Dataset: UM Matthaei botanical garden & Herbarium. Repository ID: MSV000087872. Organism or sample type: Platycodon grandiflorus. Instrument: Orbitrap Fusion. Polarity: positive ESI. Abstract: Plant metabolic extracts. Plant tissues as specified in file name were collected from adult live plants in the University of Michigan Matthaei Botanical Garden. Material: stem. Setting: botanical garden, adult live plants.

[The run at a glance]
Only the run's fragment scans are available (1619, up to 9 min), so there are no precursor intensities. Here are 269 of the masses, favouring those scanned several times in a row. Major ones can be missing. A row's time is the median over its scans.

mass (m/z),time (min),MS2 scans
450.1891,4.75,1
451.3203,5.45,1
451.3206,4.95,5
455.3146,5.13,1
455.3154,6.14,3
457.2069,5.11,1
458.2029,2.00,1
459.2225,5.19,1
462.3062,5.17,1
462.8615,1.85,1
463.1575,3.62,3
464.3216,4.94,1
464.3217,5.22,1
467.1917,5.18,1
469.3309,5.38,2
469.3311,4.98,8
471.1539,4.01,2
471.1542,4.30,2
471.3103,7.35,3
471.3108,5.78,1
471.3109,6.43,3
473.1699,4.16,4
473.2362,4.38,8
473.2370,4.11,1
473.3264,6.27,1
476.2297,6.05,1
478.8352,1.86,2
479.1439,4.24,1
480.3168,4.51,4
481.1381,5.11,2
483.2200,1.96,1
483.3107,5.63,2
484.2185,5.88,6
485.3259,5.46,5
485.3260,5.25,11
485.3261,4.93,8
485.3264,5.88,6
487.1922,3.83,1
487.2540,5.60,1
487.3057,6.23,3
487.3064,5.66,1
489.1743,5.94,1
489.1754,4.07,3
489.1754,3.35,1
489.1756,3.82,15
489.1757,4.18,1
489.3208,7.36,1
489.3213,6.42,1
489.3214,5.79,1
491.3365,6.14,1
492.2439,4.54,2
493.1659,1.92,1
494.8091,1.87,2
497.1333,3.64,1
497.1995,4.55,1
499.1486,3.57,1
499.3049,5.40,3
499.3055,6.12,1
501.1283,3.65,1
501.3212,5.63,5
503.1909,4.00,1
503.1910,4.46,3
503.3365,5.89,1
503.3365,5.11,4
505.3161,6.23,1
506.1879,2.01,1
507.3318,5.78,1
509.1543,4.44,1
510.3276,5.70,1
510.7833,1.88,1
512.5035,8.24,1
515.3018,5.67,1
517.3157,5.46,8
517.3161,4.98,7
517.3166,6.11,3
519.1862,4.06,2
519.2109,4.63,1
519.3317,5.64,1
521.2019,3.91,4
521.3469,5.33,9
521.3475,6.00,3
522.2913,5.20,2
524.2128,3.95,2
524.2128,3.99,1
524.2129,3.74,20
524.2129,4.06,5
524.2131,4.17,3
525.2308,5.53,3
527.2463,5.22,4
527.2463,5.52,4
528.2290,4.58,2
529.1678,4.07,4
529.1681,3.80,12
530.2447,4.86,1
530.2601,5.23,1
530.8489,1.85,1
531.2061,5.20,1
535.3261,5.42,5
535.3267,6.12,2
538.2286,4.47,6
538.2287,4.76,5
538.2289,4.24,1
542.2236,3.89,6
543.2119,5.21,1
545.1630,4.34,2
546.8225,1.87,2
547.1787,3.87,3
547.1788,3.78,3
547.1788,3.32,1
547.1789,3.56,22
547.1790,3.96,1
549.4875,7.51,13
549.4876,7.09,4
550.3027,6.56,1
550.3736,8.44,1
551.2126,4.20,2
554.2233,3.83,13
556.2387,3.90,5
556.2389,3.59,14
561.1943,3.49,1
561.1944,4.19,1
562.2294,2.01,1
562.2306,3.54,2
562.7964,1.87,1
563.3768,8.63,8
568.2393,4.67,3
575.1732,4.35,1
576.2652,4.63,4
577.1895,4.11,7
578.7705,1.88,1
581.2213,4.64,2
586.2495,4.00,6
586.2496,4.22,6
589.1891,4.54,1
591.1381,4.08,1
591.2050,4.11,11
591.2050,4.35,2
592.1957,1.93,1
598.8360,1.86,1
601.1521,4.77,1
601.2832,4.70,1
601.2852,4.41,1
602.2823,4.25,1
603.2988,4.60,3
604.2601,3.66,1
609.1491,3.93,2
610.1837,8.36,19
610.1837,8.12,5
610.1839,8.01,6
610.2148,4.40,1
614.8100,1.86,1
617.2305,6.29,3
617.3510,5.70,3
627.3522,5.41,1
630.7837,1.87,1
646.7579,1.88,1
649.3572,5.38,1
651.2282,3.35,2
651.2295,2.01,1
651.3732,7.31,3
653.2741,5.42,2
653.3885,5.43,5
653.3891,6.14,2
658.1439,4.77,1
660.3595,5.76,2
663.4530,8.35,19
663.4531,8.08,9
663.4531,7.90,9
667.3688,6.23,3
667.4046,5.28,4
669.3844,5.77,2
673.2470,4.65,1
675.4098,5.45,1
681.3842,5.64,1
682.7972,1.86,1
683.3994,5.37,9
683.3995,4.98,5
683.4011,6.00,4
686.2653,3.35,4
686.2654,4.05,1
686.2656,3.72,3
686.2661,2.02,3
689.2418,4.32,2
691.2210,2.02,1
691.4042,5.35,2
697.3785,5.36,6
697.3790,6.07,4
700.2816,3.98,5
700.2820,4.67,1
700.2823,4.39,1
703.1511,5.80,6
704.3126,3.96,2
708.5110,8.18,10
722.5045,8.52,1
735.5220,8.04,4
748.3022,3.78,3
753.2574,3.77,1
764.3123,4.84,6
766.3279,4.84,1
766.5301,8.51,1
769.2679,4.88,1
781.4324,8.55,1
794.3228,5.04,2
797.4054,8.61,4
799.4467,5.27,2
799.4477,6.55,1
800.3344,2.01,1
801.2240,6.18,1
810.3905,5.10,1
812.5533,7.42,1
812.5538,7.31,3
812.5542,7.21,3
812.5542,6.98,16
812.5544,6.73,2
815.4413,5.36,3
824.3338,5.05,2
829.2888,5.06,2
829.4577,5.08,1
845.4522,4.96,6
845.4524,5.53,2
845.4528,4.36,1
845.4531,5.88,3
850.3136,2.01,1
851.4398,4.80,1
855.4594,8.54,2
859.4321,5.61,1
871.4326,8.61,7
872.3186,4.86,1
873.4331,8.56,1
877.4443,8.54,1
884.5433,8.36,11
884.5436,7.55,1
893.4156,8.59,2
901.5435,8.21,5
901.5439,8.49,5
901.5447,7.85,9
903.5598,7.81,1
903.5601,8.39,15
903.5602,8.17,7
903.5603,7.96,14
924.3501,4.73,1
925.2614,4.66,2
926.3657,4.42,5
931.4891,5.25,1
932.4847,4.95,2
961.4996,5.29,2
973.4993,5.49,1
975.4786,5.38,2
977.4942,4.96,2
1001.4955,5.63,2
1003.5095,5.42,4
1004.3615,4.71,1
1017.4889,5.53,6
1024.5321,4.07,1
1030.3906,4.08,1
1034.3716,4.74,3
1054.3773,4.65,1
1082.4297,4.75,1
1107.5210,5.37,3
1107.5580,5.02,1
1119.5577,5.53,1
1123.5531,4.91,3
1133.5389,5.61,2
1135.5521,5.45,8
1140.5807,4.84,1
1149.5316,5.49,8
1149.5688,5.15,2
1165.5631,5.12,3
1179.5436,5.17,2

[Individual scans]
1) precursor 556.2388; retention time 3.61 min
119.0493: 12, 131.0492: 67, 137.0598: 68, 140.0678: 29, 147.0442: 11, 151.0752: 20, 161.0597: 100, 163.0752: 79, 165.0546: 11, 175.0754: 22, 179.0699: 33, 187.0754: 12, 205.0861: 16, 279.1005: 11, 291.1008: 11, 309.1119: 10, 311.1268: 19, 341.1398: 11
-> [M+NH4]+ of C26H34O12; a weak lead is COc1cc(C(OC2OC(CO)C(O)C(O)C2O)C(CO)Oc2ccc(C=CCO)cc2OC)ccc1O or something close to it. Estimated probability 0.53.
Assigned peaks:
291.1008 = C19H15O3+
279.1005 = C18H15O3+
205.0861 = C12H13O3+
187.0754 = C12H11O2+
179.0699 = C10H11O3+
175.0754 = C11H11O2+
165.0546 = C9H9O3+
163.0752 = C10H11O2+
161.0597 = C10H9O2+
151.0752 = C9H11O2+
147.0442 = C9H7O2+
137.0598 = C8H9O2+
131.0492 = C9H7O+
119.0493 = C8H7O+

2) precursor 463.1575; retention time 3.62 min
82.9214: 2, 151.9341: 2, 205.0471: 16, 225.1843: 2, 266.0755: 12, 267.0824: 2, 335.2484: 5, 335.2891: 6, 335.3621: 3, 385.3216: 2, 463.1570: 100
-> [M+Na]+ of C21H28O10; best candidate, uncertain: COc1cc(C(O)C(CO)Oc2c(OC)cc(C(O)C(O)CO)cc2OC)ccc1O. A better scan would help confirm this. Estimated probability 0.58.
Candidates for C21H28O10 [M+Na]+, with the chance of each:
COc1cc(C(O)C(CO)Oc2c(OC)cc(C(O)C(O)CO)cc2OC)ccc1O (58%)
something else (42%)
Assigned peaks:
463.1570 = C21H28NaO10+ (precursor)
267.0824 = C11H16NaO6+
266.0755 = C11H15NaO6+•
225.1843 = C14H25O2+
205.0471 = C9H10NaO4+

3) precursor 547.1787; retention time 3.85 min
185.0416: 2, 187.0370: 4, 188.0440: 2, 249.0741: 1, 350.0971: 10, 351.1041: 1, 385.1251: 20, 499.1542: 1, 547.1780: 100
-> [M+Na]+ of C25H32O12; a weak lead is COc1cc(C(O)C(CO)Oc2ccc(C=CCO)cc2OC2OC(CO)C(O)C(O)C2O)ccc1O or something close to it. Estimated probability 0.51.
Candidates for C25H32O12 [M+Na]+, with the chance of each:
COc1cc(C(O)C(CO)Oc2ccc(C=CCO)cc2OC2OC(CO)C(O)C(O)C2O)ccc1O (16%)
COc1cc(C(O)C(O)COc2ccc(C=COC3OC(CO)C(O)C(O)C3O)cc2OC)ccc1O (9%)
something else (75%)
Assigned peaks:
547.1780 = C25H32NaO12+ (precursor)
385.1251 = C19H22NaO7+
351.1041 = C15H20NaO8+
350.0971 = C15H19NaO8+•
187.0370 = C9H8NaO3+
185.0416 = C6H10NaO5+

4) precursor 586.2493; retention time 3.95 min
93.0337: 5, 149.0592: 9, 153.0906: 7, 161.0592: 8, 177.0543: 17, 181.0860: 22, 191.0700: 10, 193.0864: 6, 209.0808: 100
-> [M+NH4]+ of C27H36O13; a weak lead is Citrusin B, COc1cc(C(O)C(CO)Oc2c(OC)cc(C=CCO)cc2OC)ccc1OC1OC(CO)C(O)C(O)C1O or something close to it. Estimated probability 0.52.
Candidates for C27H36O13 [M+NH4]+, with the chance of each:
Citrusin B, COc1cc(C(O)C(CO)Oc2c(OC)cc(C=CCO)cc2OC)ccc1OC1OC(CO)C(O)C(O)C1O (30%)
Guaiacylglycerol beta-sinapyl ether 7-O-glucoside, COc1cc(C(OC2OC(CO)C(O)C(O)C2O)C(CO)Oc2c(OC)cc(C=CCO)cc2OC)ccc1O (11%)
COc1cc(C(O)C(CO)Oc2c(OC)cc(C=CCOC3OC(CO)C(O)C(O)C3O)cc2OC)ccc1O (3%)
something else (56%)
Assigned peaks:
209.0808 = C11H13O4+
193.0864 = C11H13O3+
191.0700 = C11H11O3+
181.0860 = C10H13O3+
177.0543 = C10H9O3+
161.0592 = C10H9O2+
153.0906 = C9H13O2+
149.0592 = C9H9O2+
93.0337 = C6H5O+

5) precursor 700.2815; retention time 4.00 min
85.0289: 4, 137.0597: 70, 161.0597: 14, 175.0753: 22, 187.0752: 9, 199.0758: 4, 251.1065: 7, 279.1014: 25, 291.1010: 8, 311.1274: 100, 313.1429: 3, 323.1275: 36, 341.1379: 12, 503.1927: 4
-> [M+NH4]+ of C32H42O16; a weak lead is COc1cc(C2Oc3c(OC)cc(C=CCOC4OC(CO)C(O)C(O)C4O)cc3C2CO)ccc1OC1OC(CO)C(O)C(O)C1O or something close to it. Estimated probability 0.53. Likely class: 2-arylbenzofuran flavonoids.
Assigned peaks:
341.1379 = C20H21O5+
323.1275 = C20H19O4+
311.1274 = C19H19O4+
291.1010 = C19H15O3+
279.1014 = C18H15O3+
251.1065 = C17H15O2+
187.0752 = C12H11O2+
175.0753 = C11H11O2+
161.0597 = C10H9O2+
137.0597 = C8H9O2+

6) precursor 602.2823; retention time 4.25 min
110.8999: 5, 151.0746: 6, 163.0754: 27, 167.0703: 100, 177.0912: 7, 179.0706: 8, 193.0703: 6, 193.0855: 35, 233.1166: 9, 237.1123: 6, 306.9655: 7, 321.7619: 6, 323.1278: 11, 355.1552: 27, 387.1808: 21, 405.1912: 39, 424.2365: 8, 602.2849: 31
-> [M+NH4]+ of C28H40O13; a weak lead is COc1cc(CC(CO)C(COC2OC(CO)C(O)C(O)C2O)Cc2cc(OC)c(O)c(OC)c2)cc(OC)c1O or something close to it. Estimated probability 0.51. Likely class: Lignan glycosides.
Candidates for C28H40O13 [M+NH4]+, with the chance of each:
COc1cc(CC(CO)C(COC2OC(CO)C(O)C(O)C2O)Cc2cc(OC)c(O)c(OC)c2)cc(OC)c1O (23%)
COCC(Cc1cc(OC)c(O)c(OC)c1)C(COC1OC(CO)C(O)C(O)C1O)Cc1cc(O)c(O)c(OC)c1 (4%)
COc1cc(CC(CO)C(CO)Cc2cc(OC)c(OC3OC(CO)C(O)C(O)C3O)c(OC)c2)cc(OC)c1O (3%)
something else (70%)
Assigned peaks:
602.2849 = C28H44NO13+ (precursor)
405.1912 = C22H29O7+
323.1278 = C20H19O4+
237.1123 = C13H17O4+
233.1166 = C14H17O3+
193.0855 = C11H13O3+
193.0703 = C7H13O6+
179.0706 = C10H11O3+
177.0912 = C11H13O2+
167.0703 = C9H11O3+
163.0754 = C10H11O2+
151.0746 = C9H11O2+

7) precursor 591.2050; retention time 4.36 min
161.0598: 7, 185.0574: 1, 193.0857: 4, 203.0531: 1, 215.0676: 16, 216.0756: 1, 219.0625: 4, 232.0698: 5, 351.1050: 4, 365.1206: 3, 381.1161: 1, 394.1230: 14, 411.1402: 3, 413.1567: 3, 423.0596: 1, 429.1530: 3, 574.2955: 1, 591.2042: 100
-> [M+Na]+ of C27H36O13; a weak lead is COc1cc(C(O)C(CO)Oc2c(OC)cc(C=CCOC3OC(CO)C(O)C(O)C3O)cc2OC)ccc1O or something close to it. Estimated probability 0.52.
Candidates for C27H36O13 [M+Na]+, with the chance of each:
COc1cc(C(O)C(CO)Oc2c(OC)cc(C=CCOC3OC(CO)C(O)C(O)C3O)cc2OC)ccc1O (32%)
something else (68%)
Assigned peaks:
591.2042 = C27H36NaO13+ (precursor)
413.1567 = C21H26NaO7+
411.1402 = C21H24NaO7+
394.1230 = C17H23NaO9+•
365.1206 = C16H22NaO8+
351.1050 = C15H20NaO8+
232.0698 = C11H13NaO4+•
219.0625 = C10H12NaO4+
215.0676 = C11H12NaO3+
203.0531 = C6H12NaO6+
193.0857 = C11H13O3+
185.0574 = C10H10NaO2+
161.0598 = C10H9O2+

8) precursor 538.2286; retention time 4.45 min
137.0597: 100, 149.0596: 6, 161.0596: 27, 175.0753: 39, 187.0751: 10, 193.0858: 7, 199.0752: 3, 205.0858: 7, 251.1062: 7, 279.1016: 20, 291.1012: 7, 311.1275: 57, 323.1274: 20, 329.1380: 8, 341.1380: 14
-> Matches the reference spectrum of Dehydrodiconiferyl alcohol 4-O-beta-D-glucopyranoside. Formula C26H32O11, ion [M+NH4]+, structure COc1cc(C2Oc3c(OC)cc(C=CCO)cc3C2CO)ccc1OC1OC(CO)C(O)C(O)C1O. Regioisomers cannot be ruled out by MS2. Class: Phenylpropanoids and polyketides / 2-arylbenzofuran flavonoids.
Assigned peaks:
341.1380 = C20H21O5+
329.1380 = C19H21O5+
311.1275 = C19H19O4+
291.1012 = C19H15O3+
279.1016 = C18H15O3+
251.1062 = C17H15O2+
205.0858 = C12H13O3+
199.0752 = C13H11O2+
193.0858 = C11H13O3+
187.0751 = C12H11O2+
175.0753 = C11H11O2+
161.0596 = C10H9O2+
149.0596 = C9H9O2+
137.0597 = C8H9O2+

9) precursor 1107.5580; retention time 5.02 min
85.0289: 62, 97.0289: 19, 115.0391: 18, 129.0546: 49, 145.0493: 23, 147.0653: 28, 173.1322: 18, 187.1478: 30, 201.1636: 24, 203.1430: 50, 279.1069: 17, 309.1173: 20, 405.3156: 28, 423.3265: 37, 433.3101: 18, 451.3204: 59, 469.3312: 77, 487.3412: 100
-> [M+H]+ of C53H86O24; a weak lead is CC1(C)CCC2(C(=O)OC3OC(CO)C(O)C(O)C3O)CCC3(C)C(=CCC4C5(C)CC(O)C(OC6OC(CO)C(O)C(OC7OC(CO)C(OC8OCC(O)C(O)C8O)C(O)C7O)C6O)C(C)(CO)C5CCC43C)C2C1 or something close to it. Estimated probability 0.51. Likely class: Prenol lipids.
Assigned peaks:
487.3412 = C30H47O5+
469.3312 = C30H45O4+
451.3204 = C30H43O3+
433.3101 = C30H41O2+
423.3265 = C29H43O2+
405.3156 = C29H41O+
309.1173 = C12H21O9+
279.1069 = C11H19O8+
203.1430 = C14H19O+
201.1636 = C15H21+
187.1478 = C14H19+
173.1322 = C13H17+
147.0653 = C6H11O4+
145.0493 = C6H9O4+
129.0546 = C6H9O3+
115.0391 = C5H7O3+
97.0289 = C5H5O2+
85.0289 = C4H5O2+

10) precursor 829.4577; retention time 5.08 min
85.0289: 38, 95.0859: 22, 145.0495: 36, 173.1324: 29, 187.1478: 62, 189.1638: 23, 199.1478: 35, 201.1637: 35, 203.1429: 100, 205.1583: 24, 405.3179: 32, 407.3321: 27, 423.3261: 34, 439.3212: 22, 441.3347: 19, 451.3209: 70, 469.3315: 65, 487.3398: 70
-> [M+H]+ of C42H68O16; a weak lead is CC1(C)CCC2(C(=O)OC3OC(CO)C(O)C(O)C3O)CCC3(C)C(=CCC4C5(C)CC(O)C(OC6OC(CO)C(O)C(O)C6O)C(C)(CO)C5CCC43C)C2C1O or something close to it. Estimated probability 0.52.
Assigned peaks:
487.3398 = C30H47O5+
469.3315 = C30H45O4+
451.3209 = C30H43O3+
441.3347 = C29H45O3+
439.3212 = C29H43O3+
423.3261 = C29H43O2+
407.3321 = C29H43O+
205.1583 = C14H21O+
203.1429 = C14H19O+
201.1637 = C15H21+
199.1478 = C15H19+
189.1638 = C14H21+
187.1478 = C14H19+
173.1324 = C13H17+
145.0495 = C6H9O4+
95.0859 = C7H11+
85.0289 = C4H5O2+

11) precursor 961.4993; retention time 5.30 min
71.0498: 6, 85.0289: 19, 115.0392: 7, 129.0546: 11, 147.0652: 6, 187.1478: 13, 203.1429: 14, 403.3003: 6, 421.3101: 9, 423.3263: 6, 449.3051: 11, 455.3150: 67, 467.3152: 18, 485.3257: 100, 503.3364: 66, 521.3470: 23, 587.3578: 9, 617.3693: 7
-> [M+H]+ of C47H76O20; a weak lead is Platycoside F, CC1OC(OC2C(OC(=O)C34CCC(C)(C)CC3C3=CCC5C6(C)CC(O)C(OC7OC(CO)C(O)C(O)C7O)C(CO)(CO)C6CCC5(C)C3(C)CC4O)OCC(O)C2O)C(O)C(O)C1O or something close to it. Estimated probability 0.52.
Assigned peaks:
617.3693 = C35H53O9+
587.3578 = C34H51O8+
503.3364 = C30H47O6+
485.3257 = C30H45O5+
467.3152 = C30H43O4+
455.3150 = C29H43O4+
449.3051 = C30H41O3+
423.3263 = C29H43O2+
421.3101 = C29H41O2+
403.3003 = C29H39O+
203.1429 = C14H19O+
187.1478 = C14H19+
147.0652 = C6H11O4+
129.0546 = C6H9O3+
115.0392 = C5H7O3+
85.0289 = C4H5O2+
71.0498 = C4H7O+

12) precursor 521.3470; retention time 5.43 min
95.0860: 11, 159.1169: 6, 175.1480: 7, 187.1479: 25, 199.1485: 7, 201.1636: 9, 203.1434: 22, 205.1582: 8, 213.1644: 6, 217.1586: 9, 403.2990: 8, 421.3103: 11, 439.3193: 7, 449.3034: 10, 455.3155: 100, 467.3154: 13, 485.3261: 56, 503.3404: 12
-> Tentative: Platicodigenin (C30H48O7, [M+H]+), CC1(C)CCC2(C(=O)O)C(O)CC3(C)C(=CCC4C5(C)CC(O)C(O)C(CO)(CO)C5CCC43C)C2C1, or a close isomer. Compound class: Prenol lipids.
Assigned peaks:
485.3261 = C30H45O5+ loss of 2 H2O
467.3154 = C30H43O4+ loss of 3 H2O
455.3155 = C29H43O4+
449.3034 = C30H41O3+
439.3193 = C29H43O3+
421.3103 = C29H41O2+
403.2990 = C29H39O+
217.1586 = C15H21O+
213.1644 = C16H21+
205.1582 = C14H21O+
203.1434 = C14H19O+
201.1636 = C15H21+
199.1485 = C15H19+
187.1479 = C14H19+
175.1480 = C13H19+
159.1169 = C12H15+

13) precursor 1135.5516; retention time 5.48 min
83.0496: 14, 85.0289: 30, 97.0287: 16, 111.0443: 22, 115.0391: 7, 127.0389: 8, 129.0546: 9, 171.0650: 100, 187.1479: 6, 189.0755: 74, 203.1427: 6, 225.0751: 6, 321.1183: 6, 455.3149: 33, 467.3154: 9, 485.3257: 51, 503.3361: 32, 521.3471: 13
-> [M+H]+ of C54H86O25; a weak lead is CC(=O)OC1C(O)C(OC2C(OC(=O)C34CCC(C)(C)CC3C3=CCC5C6(C)CC(O)C(OC7OC(CO)C(O)C(O)C7O)C(CO)(CO)C6CCC5(C)C3(C)CC4O)OCC(O)C2O)OC(C)C1OC1OCC(O)C(O)C1O or something close to it. Estimated probability 0.52. Likely class: Prenol lipids.
Assigned peaks:
503.3361 = C30H47O6+
485.3257 = C30H45O5+
467.3154 = C30H43O4+
455.3149 = C29H43O4+
321.1183 = C13H21O9+
225.0751 = C11H13O5+
203.1427 = C14H19O+
189.0755 = C8H13O5+
187.1479 = C14H19+
171.0650 = C8H11O4+
129.0546 = C6H9O3+
127.0389 = C6H7O3+
115.0391 = C5H7O3+
111.0443 = C6H7O2+
97.0287 = C5H5O2+
85.0289 = C4H5O2+
83.0496 = C5H7O+

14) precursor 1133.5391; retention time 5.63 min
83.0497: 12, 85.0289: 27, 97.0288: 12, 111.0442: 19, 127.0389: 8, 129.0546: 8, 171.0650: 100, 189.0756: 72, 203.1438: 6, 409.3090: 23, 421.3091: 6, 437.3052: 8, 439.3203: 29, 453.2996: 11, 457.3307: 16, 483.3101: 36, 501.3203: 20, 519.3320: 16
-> [M+H]+ of C54H84O25; a weak lead is Ageratoside A4, CC(=O)OC1C(C)OC(OC2C(OC(=O)C34CCC(C)(C)CC3C3=CCC5C6(C)CC(O)C(OC7OC(CO)C(O)C(O)C7O)C(C)(C(=O)O)C6CCC5(C)C3(C)CC4O)OCC(O)C2O)C(O)C1OC1OCC(O)C(O)C1O or something close to it. Estimated probability 0.52. Likely class: Prenol lipids.
Assigned peaks:
519.3320 = C30H47O7+
501.3203 = C30H45O6+
483.3101 = C30H43O5+
457.3307 = C29H45O4+
453.2996 = C29H41O4+
439.3203 = C29H43O3+
437.3052 = C29H41O3+
421.3091 = C29H41O2+
409.3090 = C28H41O2+
203.1438 = C14H19O+
189.0756 = C8H13O5+
171.0650 = C8H11O4+
129.0546 = C6H9O3+
127.0389 = C6H7O3+
111.0442 = C6H7O2+
97.0288 = C5H5O2+
85.0289 = C4H5O2+
83.0497 = C5H7O+

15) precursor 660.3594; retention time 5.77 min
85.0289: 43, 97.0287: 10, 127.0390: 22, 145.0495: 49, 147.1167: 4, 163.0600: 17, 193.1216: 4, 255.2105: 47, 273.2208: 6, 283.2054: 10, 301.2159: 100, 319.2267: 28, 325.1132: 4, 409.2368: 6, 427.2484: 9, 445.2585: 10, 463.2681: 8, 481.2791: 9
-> [M+NH4]+ of C32H50O13; a weak lead is Steviolbioside, C=C1CC23CCC4C(C)(C(=O)O)CCCC4(C)C2CCC1(OC1OC(CO)C(O)C(O)C1OC1OC(CO)C(O)C(O)C1O)C3 or something close to it. Estimated probability 0.69.
Candidates for C32H50O13 [M+NH4]+, with the chance of each:
Steviolbioside, C=C1CC23CCC4C(C)(C(=O)O)CCCC4(C)C2CCC1(OC1OC(CO)C(O)C(O)C1OC1OC(CO)C(O)C(O)C1O)C3 (24%)
something else (76%)
Assigned peaks:
481.2791 = C26H41O8+
463.2681 = C26H39O7+
325.1132 = C12H21O10+
319.2267 = C20H31O3+
301.2159 = C20H29O2+
283.2054 = C20H27O+
273.2208 = C19H29O+
255.2105 = C19H27+
193.1216 = C12H17O2+
163.0600 = C6H11O5+
145.0495 = C6H9O4+
127.0390 = C6H7O3+
97.0287 = C5H5O2+
85.0289 = C4H5O2+

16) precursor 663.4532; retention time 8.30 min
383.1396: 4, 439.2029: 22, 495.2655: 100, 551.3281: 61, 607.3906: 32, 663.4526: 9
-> [M+H]+ of Tris(2,4-di-tert-butylphenyl)phosphate (C42H63O4P); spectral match. CC(C)(C)c1ccc(OP(=O)(Oc2ccc(C(C)(C)C)cc2C(C)(C)C)Oc2ccc(C(C)(C)C)cc2C(C)(C)C)c(C(C)(C)C)c1. Belongs to Organic acids and derivatives / Organic phosphoric acids and derivatives.
Assigned peaks:
663.4526 = C42H64O4P+ (precursor)
607.3906 = C38H56O4P+ loss of C4H8
551.3281 = C34H48O4P+
495.2655 = C30H40O4P+
439.2029 = C26H32O4P+
383.1396 = C22H24O4P+

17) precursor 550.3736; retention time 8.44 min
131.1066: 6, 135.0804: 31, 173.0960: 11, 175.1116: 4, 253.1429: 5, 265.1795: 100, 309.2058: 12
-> [M+NH4]+ of C31H48O7; best candidate, uncertain: CCCCOCCOCC(O)COc1ccc(C(C)(C)c2ccc(OCC(O)COCCCC)cc2)cc1. Estimated probability 0.65. Likely class: Benzene and substituted derivatives.
Candidates for C31H48O7 [M+NH4]+, with the chance of each:
CCCCOCCOCC(O)COc1ccc(C(C)(C)c2ccc(OCC(O)COCCCC)cc2)cc1 (65%)
CC(C)COCCOCC(O)COc1ccc(C(C)(C)c2ccc(OCC(O)COCC(C)C)cc2)cc1 (in silico) (3%)
something else (32%)
Assigned peaks:
309.2058 = C18H29O4+
265.1795 = C16H25O3+
253.1429 = C14H21O4+
173.0960 = C12H13O+
135.0804 = C9H11O+
131.1066 = C7H15O2+

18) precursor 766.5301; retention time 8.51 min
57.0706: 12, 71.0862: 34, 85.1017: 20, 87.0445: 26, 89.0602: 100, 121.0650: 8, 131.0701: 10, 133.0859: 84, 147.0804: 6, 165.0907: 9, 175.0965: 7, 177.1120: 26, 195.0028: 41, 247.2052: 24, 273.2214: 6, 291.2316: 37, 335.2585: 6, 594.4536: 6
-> [M+NH4]+ of C39H72O13; a weak lead is CCCCCCCCCc1ccc(OCCOCCOCCOCCOCCOCCOCCOCCOCCOCCOCCOCCO)cc1 or something close to it. Estimated probability 0.52.
Candidates for C39H72O13 [M+NH4]+, with the chance of each:
CCCCCCCCCc1ccc(OCCOCCOCCOCCOCCOCCOCCOCCOCCOCCOCCOCCO)cc1 (33%)
CCCCCCC(C)(C)c1ccc(OCCOCCOCCOCCOCCOCCOCCOCCOCCOCCOCCOCCO)cc1 (4%)
something else (63%)
Assigned peaks:
335.2585 = C21H35O3+
291.2316 = C19H31O2+
273.2214 = C19H29O+
247.2052 = C17H27O+
177.1120 = C8H17O4+
175.0965 = C8H15O4+
165.0907 = C10H13O2+
147.0804 = C10H11O+
133.0859 = C6H13O3+
131.0701 = C6H11O3+
121.0650 = C8H9O+
89.0602 = C4H9O2+
87.0445 = C4H7O2+
85.1017 = C6H13+
71.0862 = C5H11+
57.0706 = C4H9+

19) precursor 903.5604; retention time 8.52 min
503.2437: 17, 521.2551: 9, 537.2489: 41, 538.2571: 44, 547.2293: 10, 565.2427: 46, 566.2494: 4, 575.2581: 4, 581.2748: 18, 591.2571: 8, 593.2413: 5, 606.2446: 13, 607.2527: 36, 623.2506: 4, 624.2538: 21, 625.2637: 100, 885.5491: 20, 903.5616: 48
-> [M+H]+ of C55H74N4O7; a weak lead is C=Cc1c(C)c2cc3nc(c4c5nc(cc6[nH]c(cc1[nH]2)c(C)c6CC)C(C)=C5C(=O)OC4(O)C(=O)OC)C(CCC(=O)OCC=C(C)CCCC(C)CCCC(C)CCCC(C)C)C3C or something close to it. Estimated probability 0.62. Likely class: Tetrapyrroles and derivatives.
Assigned peaks:
903.5616 = C55H75N4O7+ (precursor)
885.5491 = C55H73N4O6+ loss of H2O
625.2637 = C35H37N4O7+
623.2506 = C35H35N4O7+
607.2527 = C35H35N4O6+
606.2446 = C35H34N4O6+•
593.2413 = C34H33N4O6+
591.2571 = C35H35N4O5+
581.2748 = C34H37N4O5+
565.2427 = C33H33N4O5+
537.2489 = C32H33N4O4+

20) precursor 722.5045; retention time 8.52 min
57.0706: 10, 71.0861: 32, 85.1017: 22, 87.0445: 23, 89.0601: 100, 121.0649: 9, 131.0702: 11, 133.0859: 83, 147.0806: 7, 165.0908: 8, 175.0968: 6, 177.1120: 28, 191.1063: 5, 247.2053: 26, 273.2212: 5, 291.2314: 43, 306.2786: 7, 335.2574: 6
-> [M+NH4]+ of C37H68O12; a weak lead is CCCCCCCCCc1ccc(OCCOCCOCCOCCOCCOCCOCCOCCOCCOCCOCCO)cc1 or something close to it. Estimated probability 0.52. Likely class: Phenol ethers.
Candidates for C37H68O12 [M+NH4]+, with the chance of each:
CCCCCCCCCc1ccc(OCCOCCOCCOCCOCCOCCOCCOCCOCCOCCOCCO)cc1 (37%)
CCCCCCC(C)(C)c1ccc(OCCOCCOCCOCCOCCOCCOCCOCCOCCOCCOCCO)cc1 (11%)
CCC(C)CCC(CC)c1ccc(OCCOCCOCCOCCOCCOCCOCCOCCOCCOCCOCCO)cc1 (6%)
something else (46%)
Assigned peaks:
335.2574 = C21H35O3+
306.2786 = C20H36NO+
291.2314 = C19H31O2+
273.2212 = C19H29O+
247.2053 = C17H27O+
191.1063 = C12H15O2+
177.1120 = C8H17O4+
175.0968 = C8H15O4+
165.0908 = C10H13O2+
147.0806 = C10H11O+
133.0859 = C6H13O3+
131.0702 = C6H11O3+
121.0649 = C8H9O+
89.0601 = C4H9O2+
87.0445 = C4H7O2+
85.1017 = C6H13+
71.0861 = C5H11+
57.0706 = C4H9+

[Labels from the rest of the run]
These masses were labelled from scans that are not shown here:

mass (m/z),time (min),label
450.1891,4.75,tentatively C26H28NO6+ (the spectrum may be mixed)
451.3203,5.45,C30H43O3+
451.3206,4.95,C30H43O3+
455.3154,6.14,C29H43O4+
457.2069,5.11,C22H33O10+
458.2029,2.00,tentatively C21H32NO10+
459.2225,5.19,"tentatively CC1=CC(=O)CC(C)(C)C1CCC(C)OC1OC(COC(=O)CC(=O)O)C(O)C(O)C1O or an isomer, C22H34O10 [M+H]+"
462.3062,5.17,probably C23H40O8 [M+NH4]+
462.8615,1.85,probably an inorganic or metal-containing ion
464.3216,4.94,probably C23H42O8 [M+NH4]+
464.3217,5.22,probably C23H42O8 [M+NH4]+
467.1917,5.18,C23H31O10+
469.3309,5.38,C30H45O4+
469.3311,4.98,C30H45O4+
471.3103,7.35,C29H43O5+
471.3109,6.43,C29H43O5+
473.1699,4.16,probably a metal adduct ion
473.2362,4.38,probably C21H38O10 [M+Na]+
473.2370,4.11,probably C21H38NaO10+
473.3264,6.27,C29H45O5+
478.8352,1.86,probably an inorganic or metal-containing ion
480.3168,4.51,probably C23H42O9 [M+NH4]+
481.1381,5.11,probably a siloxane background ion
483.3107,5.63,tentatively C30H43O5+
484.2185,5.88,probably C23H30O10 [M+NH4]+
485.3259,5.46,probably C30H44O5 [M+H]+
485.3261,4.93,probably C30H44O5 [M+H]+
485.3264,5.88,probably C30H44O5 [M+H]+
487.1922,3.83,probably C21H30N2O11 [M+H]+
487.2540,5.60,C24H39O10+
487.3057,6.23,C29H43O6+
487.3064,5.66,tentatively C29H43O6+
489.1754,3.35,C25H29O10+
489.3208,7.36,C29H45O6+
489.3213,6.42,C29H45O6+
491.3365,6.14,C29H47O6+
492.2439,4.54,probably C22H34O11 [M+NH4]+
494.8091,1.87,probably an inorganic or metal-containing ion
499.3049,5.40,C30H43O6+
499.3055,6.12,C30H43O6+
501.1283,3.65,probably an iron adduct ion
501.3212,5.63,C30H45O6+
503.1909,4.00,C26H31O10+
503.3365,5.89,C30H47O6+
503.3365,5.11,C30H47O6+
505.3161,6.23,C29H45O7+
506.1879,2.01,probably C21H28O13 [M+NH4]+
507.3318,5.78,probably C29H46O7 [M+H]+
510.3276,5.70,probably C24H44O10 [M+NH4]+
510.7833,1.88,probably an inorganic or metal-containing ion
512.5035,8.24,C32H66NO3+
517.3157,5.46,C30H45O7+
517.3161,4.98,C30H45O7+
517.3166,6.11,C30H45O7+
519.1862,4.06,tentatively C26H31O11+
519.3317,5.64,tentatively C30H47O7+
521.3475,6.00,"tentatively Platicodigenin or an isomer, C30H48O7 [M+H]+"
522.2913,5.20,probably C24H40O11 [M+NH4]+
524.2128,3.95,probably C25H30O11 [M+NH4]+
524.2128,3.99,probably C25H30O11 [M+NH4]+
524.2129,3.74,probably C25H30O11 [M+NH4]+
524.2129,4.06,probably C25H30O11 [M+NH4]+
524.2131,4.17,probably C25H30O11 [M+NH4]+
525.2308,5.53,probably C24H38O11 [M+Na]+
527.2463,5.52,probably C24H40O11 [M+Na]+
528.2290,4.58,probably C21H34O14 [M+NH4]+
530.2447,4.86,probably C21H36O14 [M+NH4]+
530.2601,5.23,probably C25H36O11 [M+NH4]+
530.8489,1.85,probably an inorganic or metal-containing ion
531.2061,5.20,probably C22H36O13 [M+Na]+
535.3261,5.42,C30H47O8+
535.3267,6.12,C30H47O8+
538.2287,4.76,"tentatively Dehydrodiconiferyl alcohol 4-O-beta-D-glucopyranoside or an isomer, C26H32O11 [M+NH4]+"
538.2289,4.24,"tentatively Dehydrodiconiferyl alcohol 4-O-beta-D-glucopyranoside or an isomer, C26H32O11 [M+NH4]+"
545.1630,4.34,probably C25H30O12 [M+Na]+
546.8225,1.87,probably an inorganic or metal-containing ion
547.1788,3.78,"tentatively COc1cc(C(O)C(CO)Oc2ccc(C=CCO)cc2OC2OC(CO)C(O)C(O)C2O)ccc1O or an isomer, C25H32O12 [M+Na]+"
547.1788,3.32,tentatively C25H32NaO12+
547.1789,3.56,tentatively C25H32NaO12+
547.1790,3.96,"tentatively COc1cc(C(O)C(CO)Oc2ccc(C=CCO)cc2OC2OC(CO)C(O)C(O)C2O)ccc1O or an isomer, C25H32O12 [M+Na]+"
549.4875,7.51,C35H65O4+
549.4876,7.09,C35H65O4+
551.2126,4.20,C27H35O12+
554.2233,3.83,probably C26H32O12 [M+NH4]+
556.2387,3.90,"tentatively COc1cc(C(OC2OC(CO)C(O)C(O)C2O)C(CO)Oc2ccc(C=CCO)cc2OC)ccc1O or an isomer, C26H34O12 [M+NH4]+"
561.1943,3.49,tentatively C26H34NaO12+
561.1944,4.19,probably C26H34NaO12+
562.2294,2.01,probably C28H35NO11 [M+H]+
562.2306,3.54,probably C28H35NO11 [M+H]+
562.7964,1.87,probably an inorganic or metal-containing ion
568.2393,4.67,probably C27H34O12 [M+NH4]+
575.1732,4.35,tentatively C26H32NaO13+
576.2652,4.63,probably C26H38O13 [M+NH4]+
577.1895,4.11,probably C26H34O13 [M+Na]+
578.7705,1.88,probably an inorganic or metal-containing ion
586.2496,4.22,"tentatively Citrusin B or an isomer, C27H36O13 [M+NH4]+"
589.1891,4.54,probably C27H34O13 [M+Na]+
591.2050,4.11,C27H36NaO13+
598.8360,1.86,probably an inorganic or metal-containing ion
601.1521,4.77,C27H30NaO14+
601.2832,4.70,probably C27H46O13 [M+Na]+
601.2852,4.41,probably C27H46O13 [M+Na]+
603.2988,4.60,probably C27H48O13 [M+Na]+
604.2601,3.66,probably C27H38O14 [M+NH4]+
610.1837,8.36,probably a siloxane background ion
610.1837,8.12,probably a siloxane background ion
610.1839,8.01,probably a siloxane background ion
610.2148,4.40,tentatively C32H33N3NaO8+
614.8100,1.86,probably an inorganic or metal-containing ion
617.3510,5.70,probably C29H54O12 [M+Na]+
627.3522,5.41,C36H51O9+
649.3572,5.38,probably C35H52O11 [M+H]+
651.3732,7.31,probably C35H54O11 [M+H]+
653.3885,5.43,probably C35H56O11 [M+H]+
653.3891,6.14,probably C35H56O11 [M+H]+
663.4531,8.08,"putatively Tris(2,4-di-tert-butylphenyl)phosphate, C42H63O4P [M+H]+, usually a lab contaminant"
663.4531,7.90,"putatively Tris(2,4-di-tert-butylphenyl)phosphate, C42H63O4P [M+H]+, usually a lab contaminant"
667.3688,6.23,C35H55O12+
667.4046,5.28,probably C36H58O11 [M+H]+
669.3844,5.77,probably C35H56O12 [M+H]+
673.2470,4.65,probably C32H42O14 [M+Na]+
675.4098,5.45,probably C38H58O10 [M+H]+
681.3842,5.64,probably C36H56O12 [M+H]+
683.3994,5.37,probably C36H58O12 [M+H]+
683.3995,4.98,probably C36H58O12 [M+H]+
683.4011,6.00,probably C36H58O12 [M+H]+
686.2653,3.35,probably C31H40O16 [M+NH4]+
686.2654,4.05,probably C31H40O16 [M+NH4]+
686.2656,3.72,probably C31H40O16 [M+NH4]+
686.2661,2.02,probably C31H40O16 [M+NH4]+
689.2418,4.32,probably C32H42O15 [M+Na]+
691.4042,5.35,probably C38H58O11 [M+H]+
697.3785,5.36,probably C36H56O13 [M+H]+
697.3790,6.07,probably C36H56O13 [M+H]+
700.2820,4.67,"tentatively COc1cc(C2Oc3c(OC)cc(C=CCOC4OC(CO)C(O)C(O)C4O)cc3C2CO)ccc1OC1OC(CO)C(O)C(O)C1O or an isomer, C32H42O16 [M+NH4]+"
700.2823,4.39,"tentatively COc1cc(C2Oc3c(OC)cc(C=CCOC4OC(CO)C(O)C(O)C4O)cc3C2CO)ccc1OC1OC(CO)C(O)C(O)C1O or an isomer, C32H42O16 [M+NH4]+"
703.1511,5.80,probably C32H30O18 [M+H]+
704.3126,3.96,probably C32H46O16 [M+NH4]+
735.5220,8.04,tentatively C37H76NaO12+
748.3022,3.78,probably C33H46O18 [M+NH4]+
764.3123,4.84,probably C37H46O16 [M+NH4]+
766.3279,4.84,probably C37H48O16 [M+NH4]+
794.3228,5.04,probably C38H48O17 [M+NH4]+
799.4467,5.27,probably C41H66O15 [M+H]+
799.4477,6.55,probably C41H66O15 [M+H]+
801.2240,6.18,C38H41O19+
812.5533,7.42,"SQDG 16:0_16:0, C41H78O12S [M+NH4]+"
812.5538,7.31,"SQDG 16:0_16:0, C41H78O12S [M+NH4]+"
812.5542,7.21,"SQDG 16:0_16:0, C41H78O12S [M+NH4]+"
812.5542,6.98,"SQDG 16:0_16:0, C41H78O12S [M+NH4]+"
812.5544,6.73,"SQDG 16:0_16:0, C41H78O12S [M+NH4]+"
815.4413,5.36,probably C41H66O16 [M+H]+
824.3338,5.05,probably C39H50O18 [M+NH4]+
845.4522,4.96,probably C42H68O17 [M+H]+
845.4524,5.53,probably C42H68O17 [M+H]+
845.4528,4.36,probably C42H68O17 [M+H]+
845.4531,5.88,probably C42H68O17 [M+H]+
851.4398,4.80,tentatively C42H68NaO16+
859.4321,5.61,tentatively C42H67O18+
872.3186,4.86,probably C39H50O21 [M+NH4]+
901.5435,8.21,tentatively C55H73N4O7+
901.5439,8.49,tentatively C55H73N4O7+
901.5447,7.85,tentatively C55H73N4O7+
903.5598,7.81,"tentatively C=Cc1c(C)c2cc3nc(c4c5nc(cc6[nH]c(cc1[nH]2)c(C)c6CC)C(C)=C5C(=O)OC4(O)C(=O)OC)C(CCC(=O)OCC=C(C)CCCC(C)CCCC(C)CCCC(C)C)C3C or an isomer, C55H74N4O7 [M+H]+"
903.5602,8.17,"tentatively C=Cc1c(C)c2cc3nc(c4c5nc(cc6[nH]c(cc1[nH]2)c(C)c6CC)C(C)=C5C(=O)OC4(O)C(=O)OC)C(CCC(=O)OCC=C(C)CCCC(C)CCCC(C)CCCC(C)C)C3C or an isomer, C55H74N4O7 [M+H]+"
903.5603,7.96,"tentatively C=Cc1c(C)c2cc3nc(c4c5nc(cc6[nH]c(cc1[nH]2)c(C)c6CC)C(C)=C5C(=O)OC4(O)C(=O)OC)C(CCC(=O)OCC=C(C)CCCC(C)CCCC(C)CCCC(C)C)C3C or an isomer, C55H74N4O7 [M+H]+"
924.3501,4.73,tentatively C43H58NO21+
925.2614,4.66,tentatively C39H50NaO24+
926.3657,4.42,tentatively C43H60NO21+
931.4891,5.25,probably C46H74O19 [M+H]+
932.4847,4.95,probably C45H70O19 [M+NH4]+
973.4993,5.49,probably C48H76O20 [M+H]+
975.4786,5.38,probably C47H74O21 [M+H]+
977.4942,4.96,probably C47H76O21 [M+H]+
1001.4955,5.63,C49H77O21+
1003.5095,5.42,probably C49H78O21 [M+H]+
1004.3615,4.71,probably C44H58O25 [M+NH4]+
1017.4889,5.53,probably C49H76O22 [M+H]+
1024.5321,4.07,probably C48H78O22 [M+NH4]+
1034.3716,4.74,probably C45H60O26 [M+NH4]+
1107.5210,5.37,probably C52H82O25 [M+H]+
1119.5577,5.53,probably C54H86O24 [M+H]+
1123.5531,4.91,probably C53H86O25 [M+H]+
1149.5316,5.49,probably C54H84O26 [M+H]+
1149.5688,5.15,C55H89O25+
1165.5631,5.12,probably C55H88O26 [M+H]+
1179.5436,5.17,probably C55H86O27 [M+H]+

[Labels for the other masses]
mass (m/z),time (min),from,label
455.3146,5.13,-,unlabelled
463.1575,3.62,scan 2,"tentatively COc1cc(C(O)C(CO)Oc2c(OC)cc(C(O)C(O)CO)cc2OC)ccc1O, C21H28O10 [M+Na]+"
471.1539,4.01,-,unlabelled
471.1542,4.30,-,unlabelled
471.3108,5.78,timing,probably [M+H-2H2O]+ of the molecule that gives 507.3318 (C29H46O7)
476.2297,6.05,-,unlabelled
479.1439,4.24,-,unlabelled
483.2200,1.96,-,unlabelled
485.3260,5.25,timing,probably [M+H-2H2O]+ of the molecule that gives 521.3469 (tentatively Platicodigenin or an isomer)
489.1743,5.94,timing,probably [M+Na]+ of the molecule that gives 484.2185 (C23H30O10)
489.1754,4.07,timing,probably [M+H-H2O]+ of the molecule that gives 524.2128 (C25H30O11)
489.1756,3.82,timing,probably [M+H-H2O]+ of the molecule that gives 524.2129 (C25H30O11)
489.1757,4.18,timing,probably [M+H-H2O]+ of the molecule that gives 524.2131 (C25H30O11)
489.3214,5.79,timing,probably [M+H-H2O]+ of the molecule that gives 507.3318 (C29H46O7)
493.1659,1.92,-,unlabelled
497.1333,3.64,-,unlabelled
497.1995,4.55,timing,probably [M+Na]+ of the molecule that gives 492.2439 (C22H34O11)
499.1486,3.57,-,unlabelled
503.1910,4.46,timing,probably [M+H-H2O]+ of the molecule that gives 538.2286 (C26H32O11)
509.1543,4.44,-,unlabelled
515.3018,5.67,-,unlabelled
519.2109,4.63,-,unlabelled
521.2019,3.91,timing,probably [M+H-H2O]+ of the molecule that gives 556.2387 (C26H34O12)
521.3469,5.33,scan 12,"tentatively Platicodigenin or an isomer, C30H48O7 [M+H]+"
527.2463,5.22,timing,probably [M+Na]+ of the molecule that gives 522.2913 (C24H40O11)
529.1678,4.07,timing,probably [M+Na]+ of the molecule that gives 524.2129 (C25H30O11)
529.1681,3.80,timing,probably [M+Na]+ of the molecule that gives 524.2129 (C25H30O11)
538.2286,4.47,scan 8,"putatively Dehydrodiconiferyl alcohol 4-O-beta-D-glucopyranoside or an isomer, C26H32O11 [M+NH4]+"
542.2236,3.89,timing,probably [M+NH4]+ of the molecule that gives 547.1787 (C25H32O12)
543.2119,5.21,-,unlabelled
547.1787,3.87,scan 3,"tentatively COc1cc(C(O)C(CO)Oc2ccc(C=CCO)cc2OC2OC(CO)C(O)C(O)C2O)ccc1O or an isomer, C25H32O12 [M+Na]+"
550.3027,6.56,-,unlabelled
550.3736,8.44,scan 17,"tentatively CCCCOCCOCC(O)COc1ccc(C(C)(C)c2ccc(OCC(O)COCCCC)cc2)cc1, C31H48O7 [M+NH4]+, usually a lab contaminant"
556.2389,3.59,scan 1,"tentatively COc1cc(C(OC2OC(CO)C(O)C(O)C2O)C(CO)Oc2ccc(C=CCO)cc2OC)ccc1O or an isomer, C26H34O12 [M+NH4]+"
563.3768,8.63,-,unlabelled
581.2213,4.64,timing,probably [M+Na]+ of the molecule that gives 576.2652 (C26H38O13)
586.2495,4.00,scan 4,"tentatively Citrusin B or an isomer, C27H36O13 [M+NH4]+"
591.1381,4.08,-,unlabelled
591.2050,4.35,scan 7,"tentatively COc1cc(C(O)C(CO)Oc2c(OC)cc(C=CCOC3OC(CO)C(O)C(O)C3O)cc2OC)ccc1O or an isomer, C27H36O13 [M+Na]+"
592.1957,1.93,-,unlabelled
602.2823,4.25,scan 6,"tentatively COc1cc(CC(CO)C(COC2OC(CO)C(O)C(O)C2O)Cc2cc(OC)c(O)c(OC)c2)cc(OC)c1O or an isomer, C28H40O13 [M+NH4]+"
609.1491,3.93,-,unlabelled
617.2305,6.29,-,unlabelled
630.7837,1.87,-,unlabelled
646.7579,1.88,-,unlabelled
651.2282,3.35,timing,probably [M+H-H2O]+ of the molecule that gives 686.2653 (C31H40O16)
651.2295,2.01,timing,probably [M+H-H2O]+ of the molecule that gives 686.2661 (C31H40O16)
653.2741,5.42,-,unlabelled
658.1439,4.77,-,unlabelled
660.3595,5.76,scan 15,"tentatively Steviolbioside or an isomer, C32H50O13 [M+NH4]+"
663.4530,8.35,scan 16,"putatively Tris(2,4-di-tert-butylphenyl)phosphate, C42H63O4P [M+H]+, usually a lab contaminant"
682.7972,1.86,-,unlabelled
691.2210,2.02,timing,probably [M+Na]+ of the molecule that gives 686.2661 (C31H40O16)
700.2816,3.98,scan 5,"tentatively COc1cc(C2Oc3c(OC)cc(C=CCOC4OC(CO)C(O)C(O)C4O)cc3C2CO)ccc1OC1OC(CO)C(O)C(O)C1O or an isomer, C32H42O16 [M+NH4]+"
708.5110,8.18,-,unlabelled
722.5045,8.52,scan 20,"tentatively CCCCCCCCCc1ccc(OCCOCCOCCOCCOCCOCCOCCOCCOCCOCCOCCO)cc1 or an isomer, C37H68O12 [M+NH4]+, usually a lab contaminant"
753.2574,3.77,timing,probably [M+Na]+ of the molecule that gives 748.3022 (C33H46O18)
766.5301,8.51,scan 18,"tentatively CCCCCCCCCc1ccc(OCCOCCOCCOCCOCCOCCOCCOCCOCCOCCOCCOCCO)cc1 or an isomer, C39H72O13 [M+NH4]+, usually a lab contaminant"
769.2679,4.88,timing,probably [M+Na]+ of the molecule that gives 764.3123 (C37H46O16)
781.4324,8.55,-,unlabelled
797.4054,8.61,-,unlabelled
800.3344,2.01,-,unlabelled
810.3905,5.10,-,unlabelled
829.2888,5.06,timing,probably [M+Na]+ of the molecule that gives 824.3338 (C39H50O18)
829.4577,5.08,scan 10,"tentatively CC1(C)CCC2(C(=O)OC3OC(CO)C(O)C(O)C3O)CCC3(C)C(=CCC4C5(C)CC(O)C(OC6OC(CO)C(O)C(O)C6O)C(C)(CO)C5CCC43C)C2C1O or an isomer, C42H68O16 [M+H]+"
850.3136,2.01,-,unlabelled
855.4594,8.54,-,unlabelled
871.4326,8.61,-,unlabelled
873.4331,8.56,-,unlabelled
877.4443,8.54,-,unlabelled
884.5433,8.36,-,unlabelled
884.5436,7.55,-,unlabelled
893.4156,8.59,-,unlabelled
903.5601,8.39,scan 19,"tentatively C=Cc1c(C)c2cc3nc(c4c5nc(cc6[nH]c(cc1[nH]2)c(C)c6CC)C(C)=C5C(=O)OC4(O)C(=O)OC)C(CCC(=O)OCC=C(C)CCCC(C)CCCC(C)CCCC(C)C)C3C or an isomer, C55H74N4O7 [M+H]+"
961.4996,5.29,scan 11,"tentatively Platycoside F or an isomer, C47H76O20 [M+H]+"
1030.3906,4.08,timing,probably [2M+NH4]+ of the molecule that gives 524.2129 (C25H30O11)
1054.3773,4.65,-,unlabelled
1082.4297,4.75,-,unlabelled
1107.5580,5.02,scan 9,"tentatively CC1(C)CCC2(C(=O)OC3OC(CO)C(O)C(O)C3O)CCC3(C)C(=CCC4C5(C)CC(O)C(OC6OC(CO)C(O)C(OC7OC(CO)C(OC8OCC(O)C(O)C8O)C(O)C7O)C6O)C(C)(CO)C5CCC43C)C2C1 or an isomer, C53H86O24 [M+H]+"
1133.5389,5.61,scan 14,"tentatively Ageratoside A4 or an isomer, C54H84O25 [M+H]+"
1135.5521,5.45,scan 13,"tentatively CC(=O)OC1C(O)C(OC2C(OC(=O)C34CCC(C)(C)CC3C3=CCC5C6(C)CC(O)C(OC7OC(CO)C(O)C(O)C7O)C(CO)(CO)C6CCC5(C)C3(C)CC4O)OCC(O)C2O)OC(C)C1OC1OCC(O)C(O)C1O or an isomer, C54H86O25 [M+H]+"
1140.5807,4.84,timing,probably [M+NH4]+ of the molecule that gives 1123.5531 (C53H86O25)

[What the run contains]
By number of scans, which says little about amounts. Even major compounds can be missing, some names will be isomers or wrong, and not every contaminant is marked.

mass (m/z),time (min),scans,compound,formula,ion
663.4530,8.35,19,"putatively Tris(2,4-di-tert-butylphenyl)phosphate, usually a lab contaminant",C42H63O4P,[M+H]+
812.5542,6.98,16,SQDG 16:0_16:0,C41H78O12S,[M+NH4]+
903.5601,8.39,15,tentatively C=Cc1c(C)c2cc3nc(c4c5nc(cc6[nH]c(cc1[nH]2)c(C)c6CC)C(C)=C5C(=O)OC4(O)C(=O)OC)C(CCC(=O)OCC=C(C)CCCC(C)CCCC(C)CCCC(C)C)C3C or an isomer,C55H74N4O7,[M+H]+
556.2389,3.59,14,tentatively COc1cc(C(OC2OC(CO)C(O)C(O)C2O)C(CO)Oc2ccc(C=CCO)cc2OC)ccc1O or an isomer,C26H34O12,[M+NH4]+
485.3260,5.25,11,tentatively Platicodigenin or an isomer,C30H48O7,probably [M+H-2H2O]+
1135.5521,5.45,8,tentatively CC(=O)OC1C(O)C(OC2C(OC(=O)C34CCC(C)(C)CC3C3=CCC5C6(C)CC(O)C(OC7OC(CO)C(O)C(O)C7O)C(CO)(CO)C6CCC5(C)C3(C)CC4O)OCC(O)C2O)OC(C)C1OC1OCC(O)C(O)C1O or an isomer,C54H86O25,[M+H]+
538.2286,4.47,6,putatively Dehydrodiconiferyl alcohol 4-O-beta-D-glucopyranoside or an isomer,C26H32O11,[M+NH4]+
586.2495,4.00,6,tentatively Citrusin B or an isomer,C27H36O13,[M+NH4]+
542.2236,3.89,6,tentatively COc1cc(C(O)C(CO)Oc2ccc(C=CCO)cc2OC2OC(CO)C(O)C(O)C2O)ccc1O or an isomer,C25H32O12,probably [M+NH4]+
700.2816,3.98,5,tentatively COc1cc(C2Oc3c(OC)cc(C=CCOC4OC(CO)C(O)C(O)C4O)cc3C2CO)ccc1OC1OC(CO)C(O)C(O)C1O or an isomer,C32H42O16,[M+NH4]+
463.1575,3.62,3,tentatively COc1cc(C(O)C(CO)Oc2c(OC)cc(C(O)C(O)CO)cc2OC)ccc1O,C21H28O10,[M+Na]+
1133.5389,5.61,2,tentatively Ageratoside A4 or an isomer,C54H84O25,[M+H]+
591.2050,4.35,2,tentatively COc1cc(C(O)C(CO)Oc2c(OC)cc(C=CCOC3OC(CO)C(O)C(O)C3O)cc2OC)ccc1O or an isomer,C27H36O13,[M+Na]+
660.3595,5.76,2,tentatively Steviolbioside or an isomer,C32H50O13,[M+NH4]+
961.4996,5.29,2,tentatively Platycoside F or an isomer,C47H76O20,[M+H]+
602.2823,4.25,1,tentatively COc1cc(CC(CO)C(COC2OC(CO)C(O)C(O)C2O)Cc2cc(OC)c(O)c(OC)c2)cc(OC)c1O or an isomer,C28H40O13,[M+NH4]+
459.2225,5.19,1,tentatively CC1=CC(=O)CC(C)(C)C1CCC(C)OC1OC(COC(=O)CC(=O)O)C(O)C(O)C1O or an isomer,C22H34O10,[M+H]+
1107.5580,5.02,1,tentatively CC1(C)CCC2(C(=O)OC3OC(CO)C(O)C(O)C3O)CCC3(C)C(=CCC4C5(C)CC(O)C(OC6OC(CO)C(O)C(OC7OC(CO)C(OC8OCC(O)C(O)C8O)C(O)C7O)C6O)C(C)(CO)C5CCC43C)C2C1 or an isomer,C53H86O24,[M+H]+
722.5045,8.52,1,"tentatively CCCCCCCCCc1ccc(OCCOCCOCCOCCOCCOCCOCCOCCOCCOCCOCCO)cc1 or an isomer, usually a lab contaminant",C37H68O12,[M+NH4]+
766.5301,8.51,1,"tentatively CCCCCCCCCc1ccc(OCCOCCOCCOCCOCCOCCOCCOCCOCCOCCOCCOCCO)cc1 or an isomer, usually a lab contaminant",C39H72O13,[M+NH4]+
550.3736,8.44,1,"tentatively CCCCOCCOCC(O)COc1ccc(C(C)(C)c2ccc(OCC(O)COCCCC)cc2)cc1, usually a lab contaminant",C31H48O7,[M+NH4]+
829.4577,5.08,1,tentatively CC1(C)CCC2(C(=O)OC3OC(CO)C(O)C(O)C3O)CCC3(C)C(=CCC4C5(C)CC(O)C(OC6OC(CO)C(O)C(O)C6O)C(C)(CO)C5CCC43C)C2C1O or an isomer,C42H68O16,[M+H]+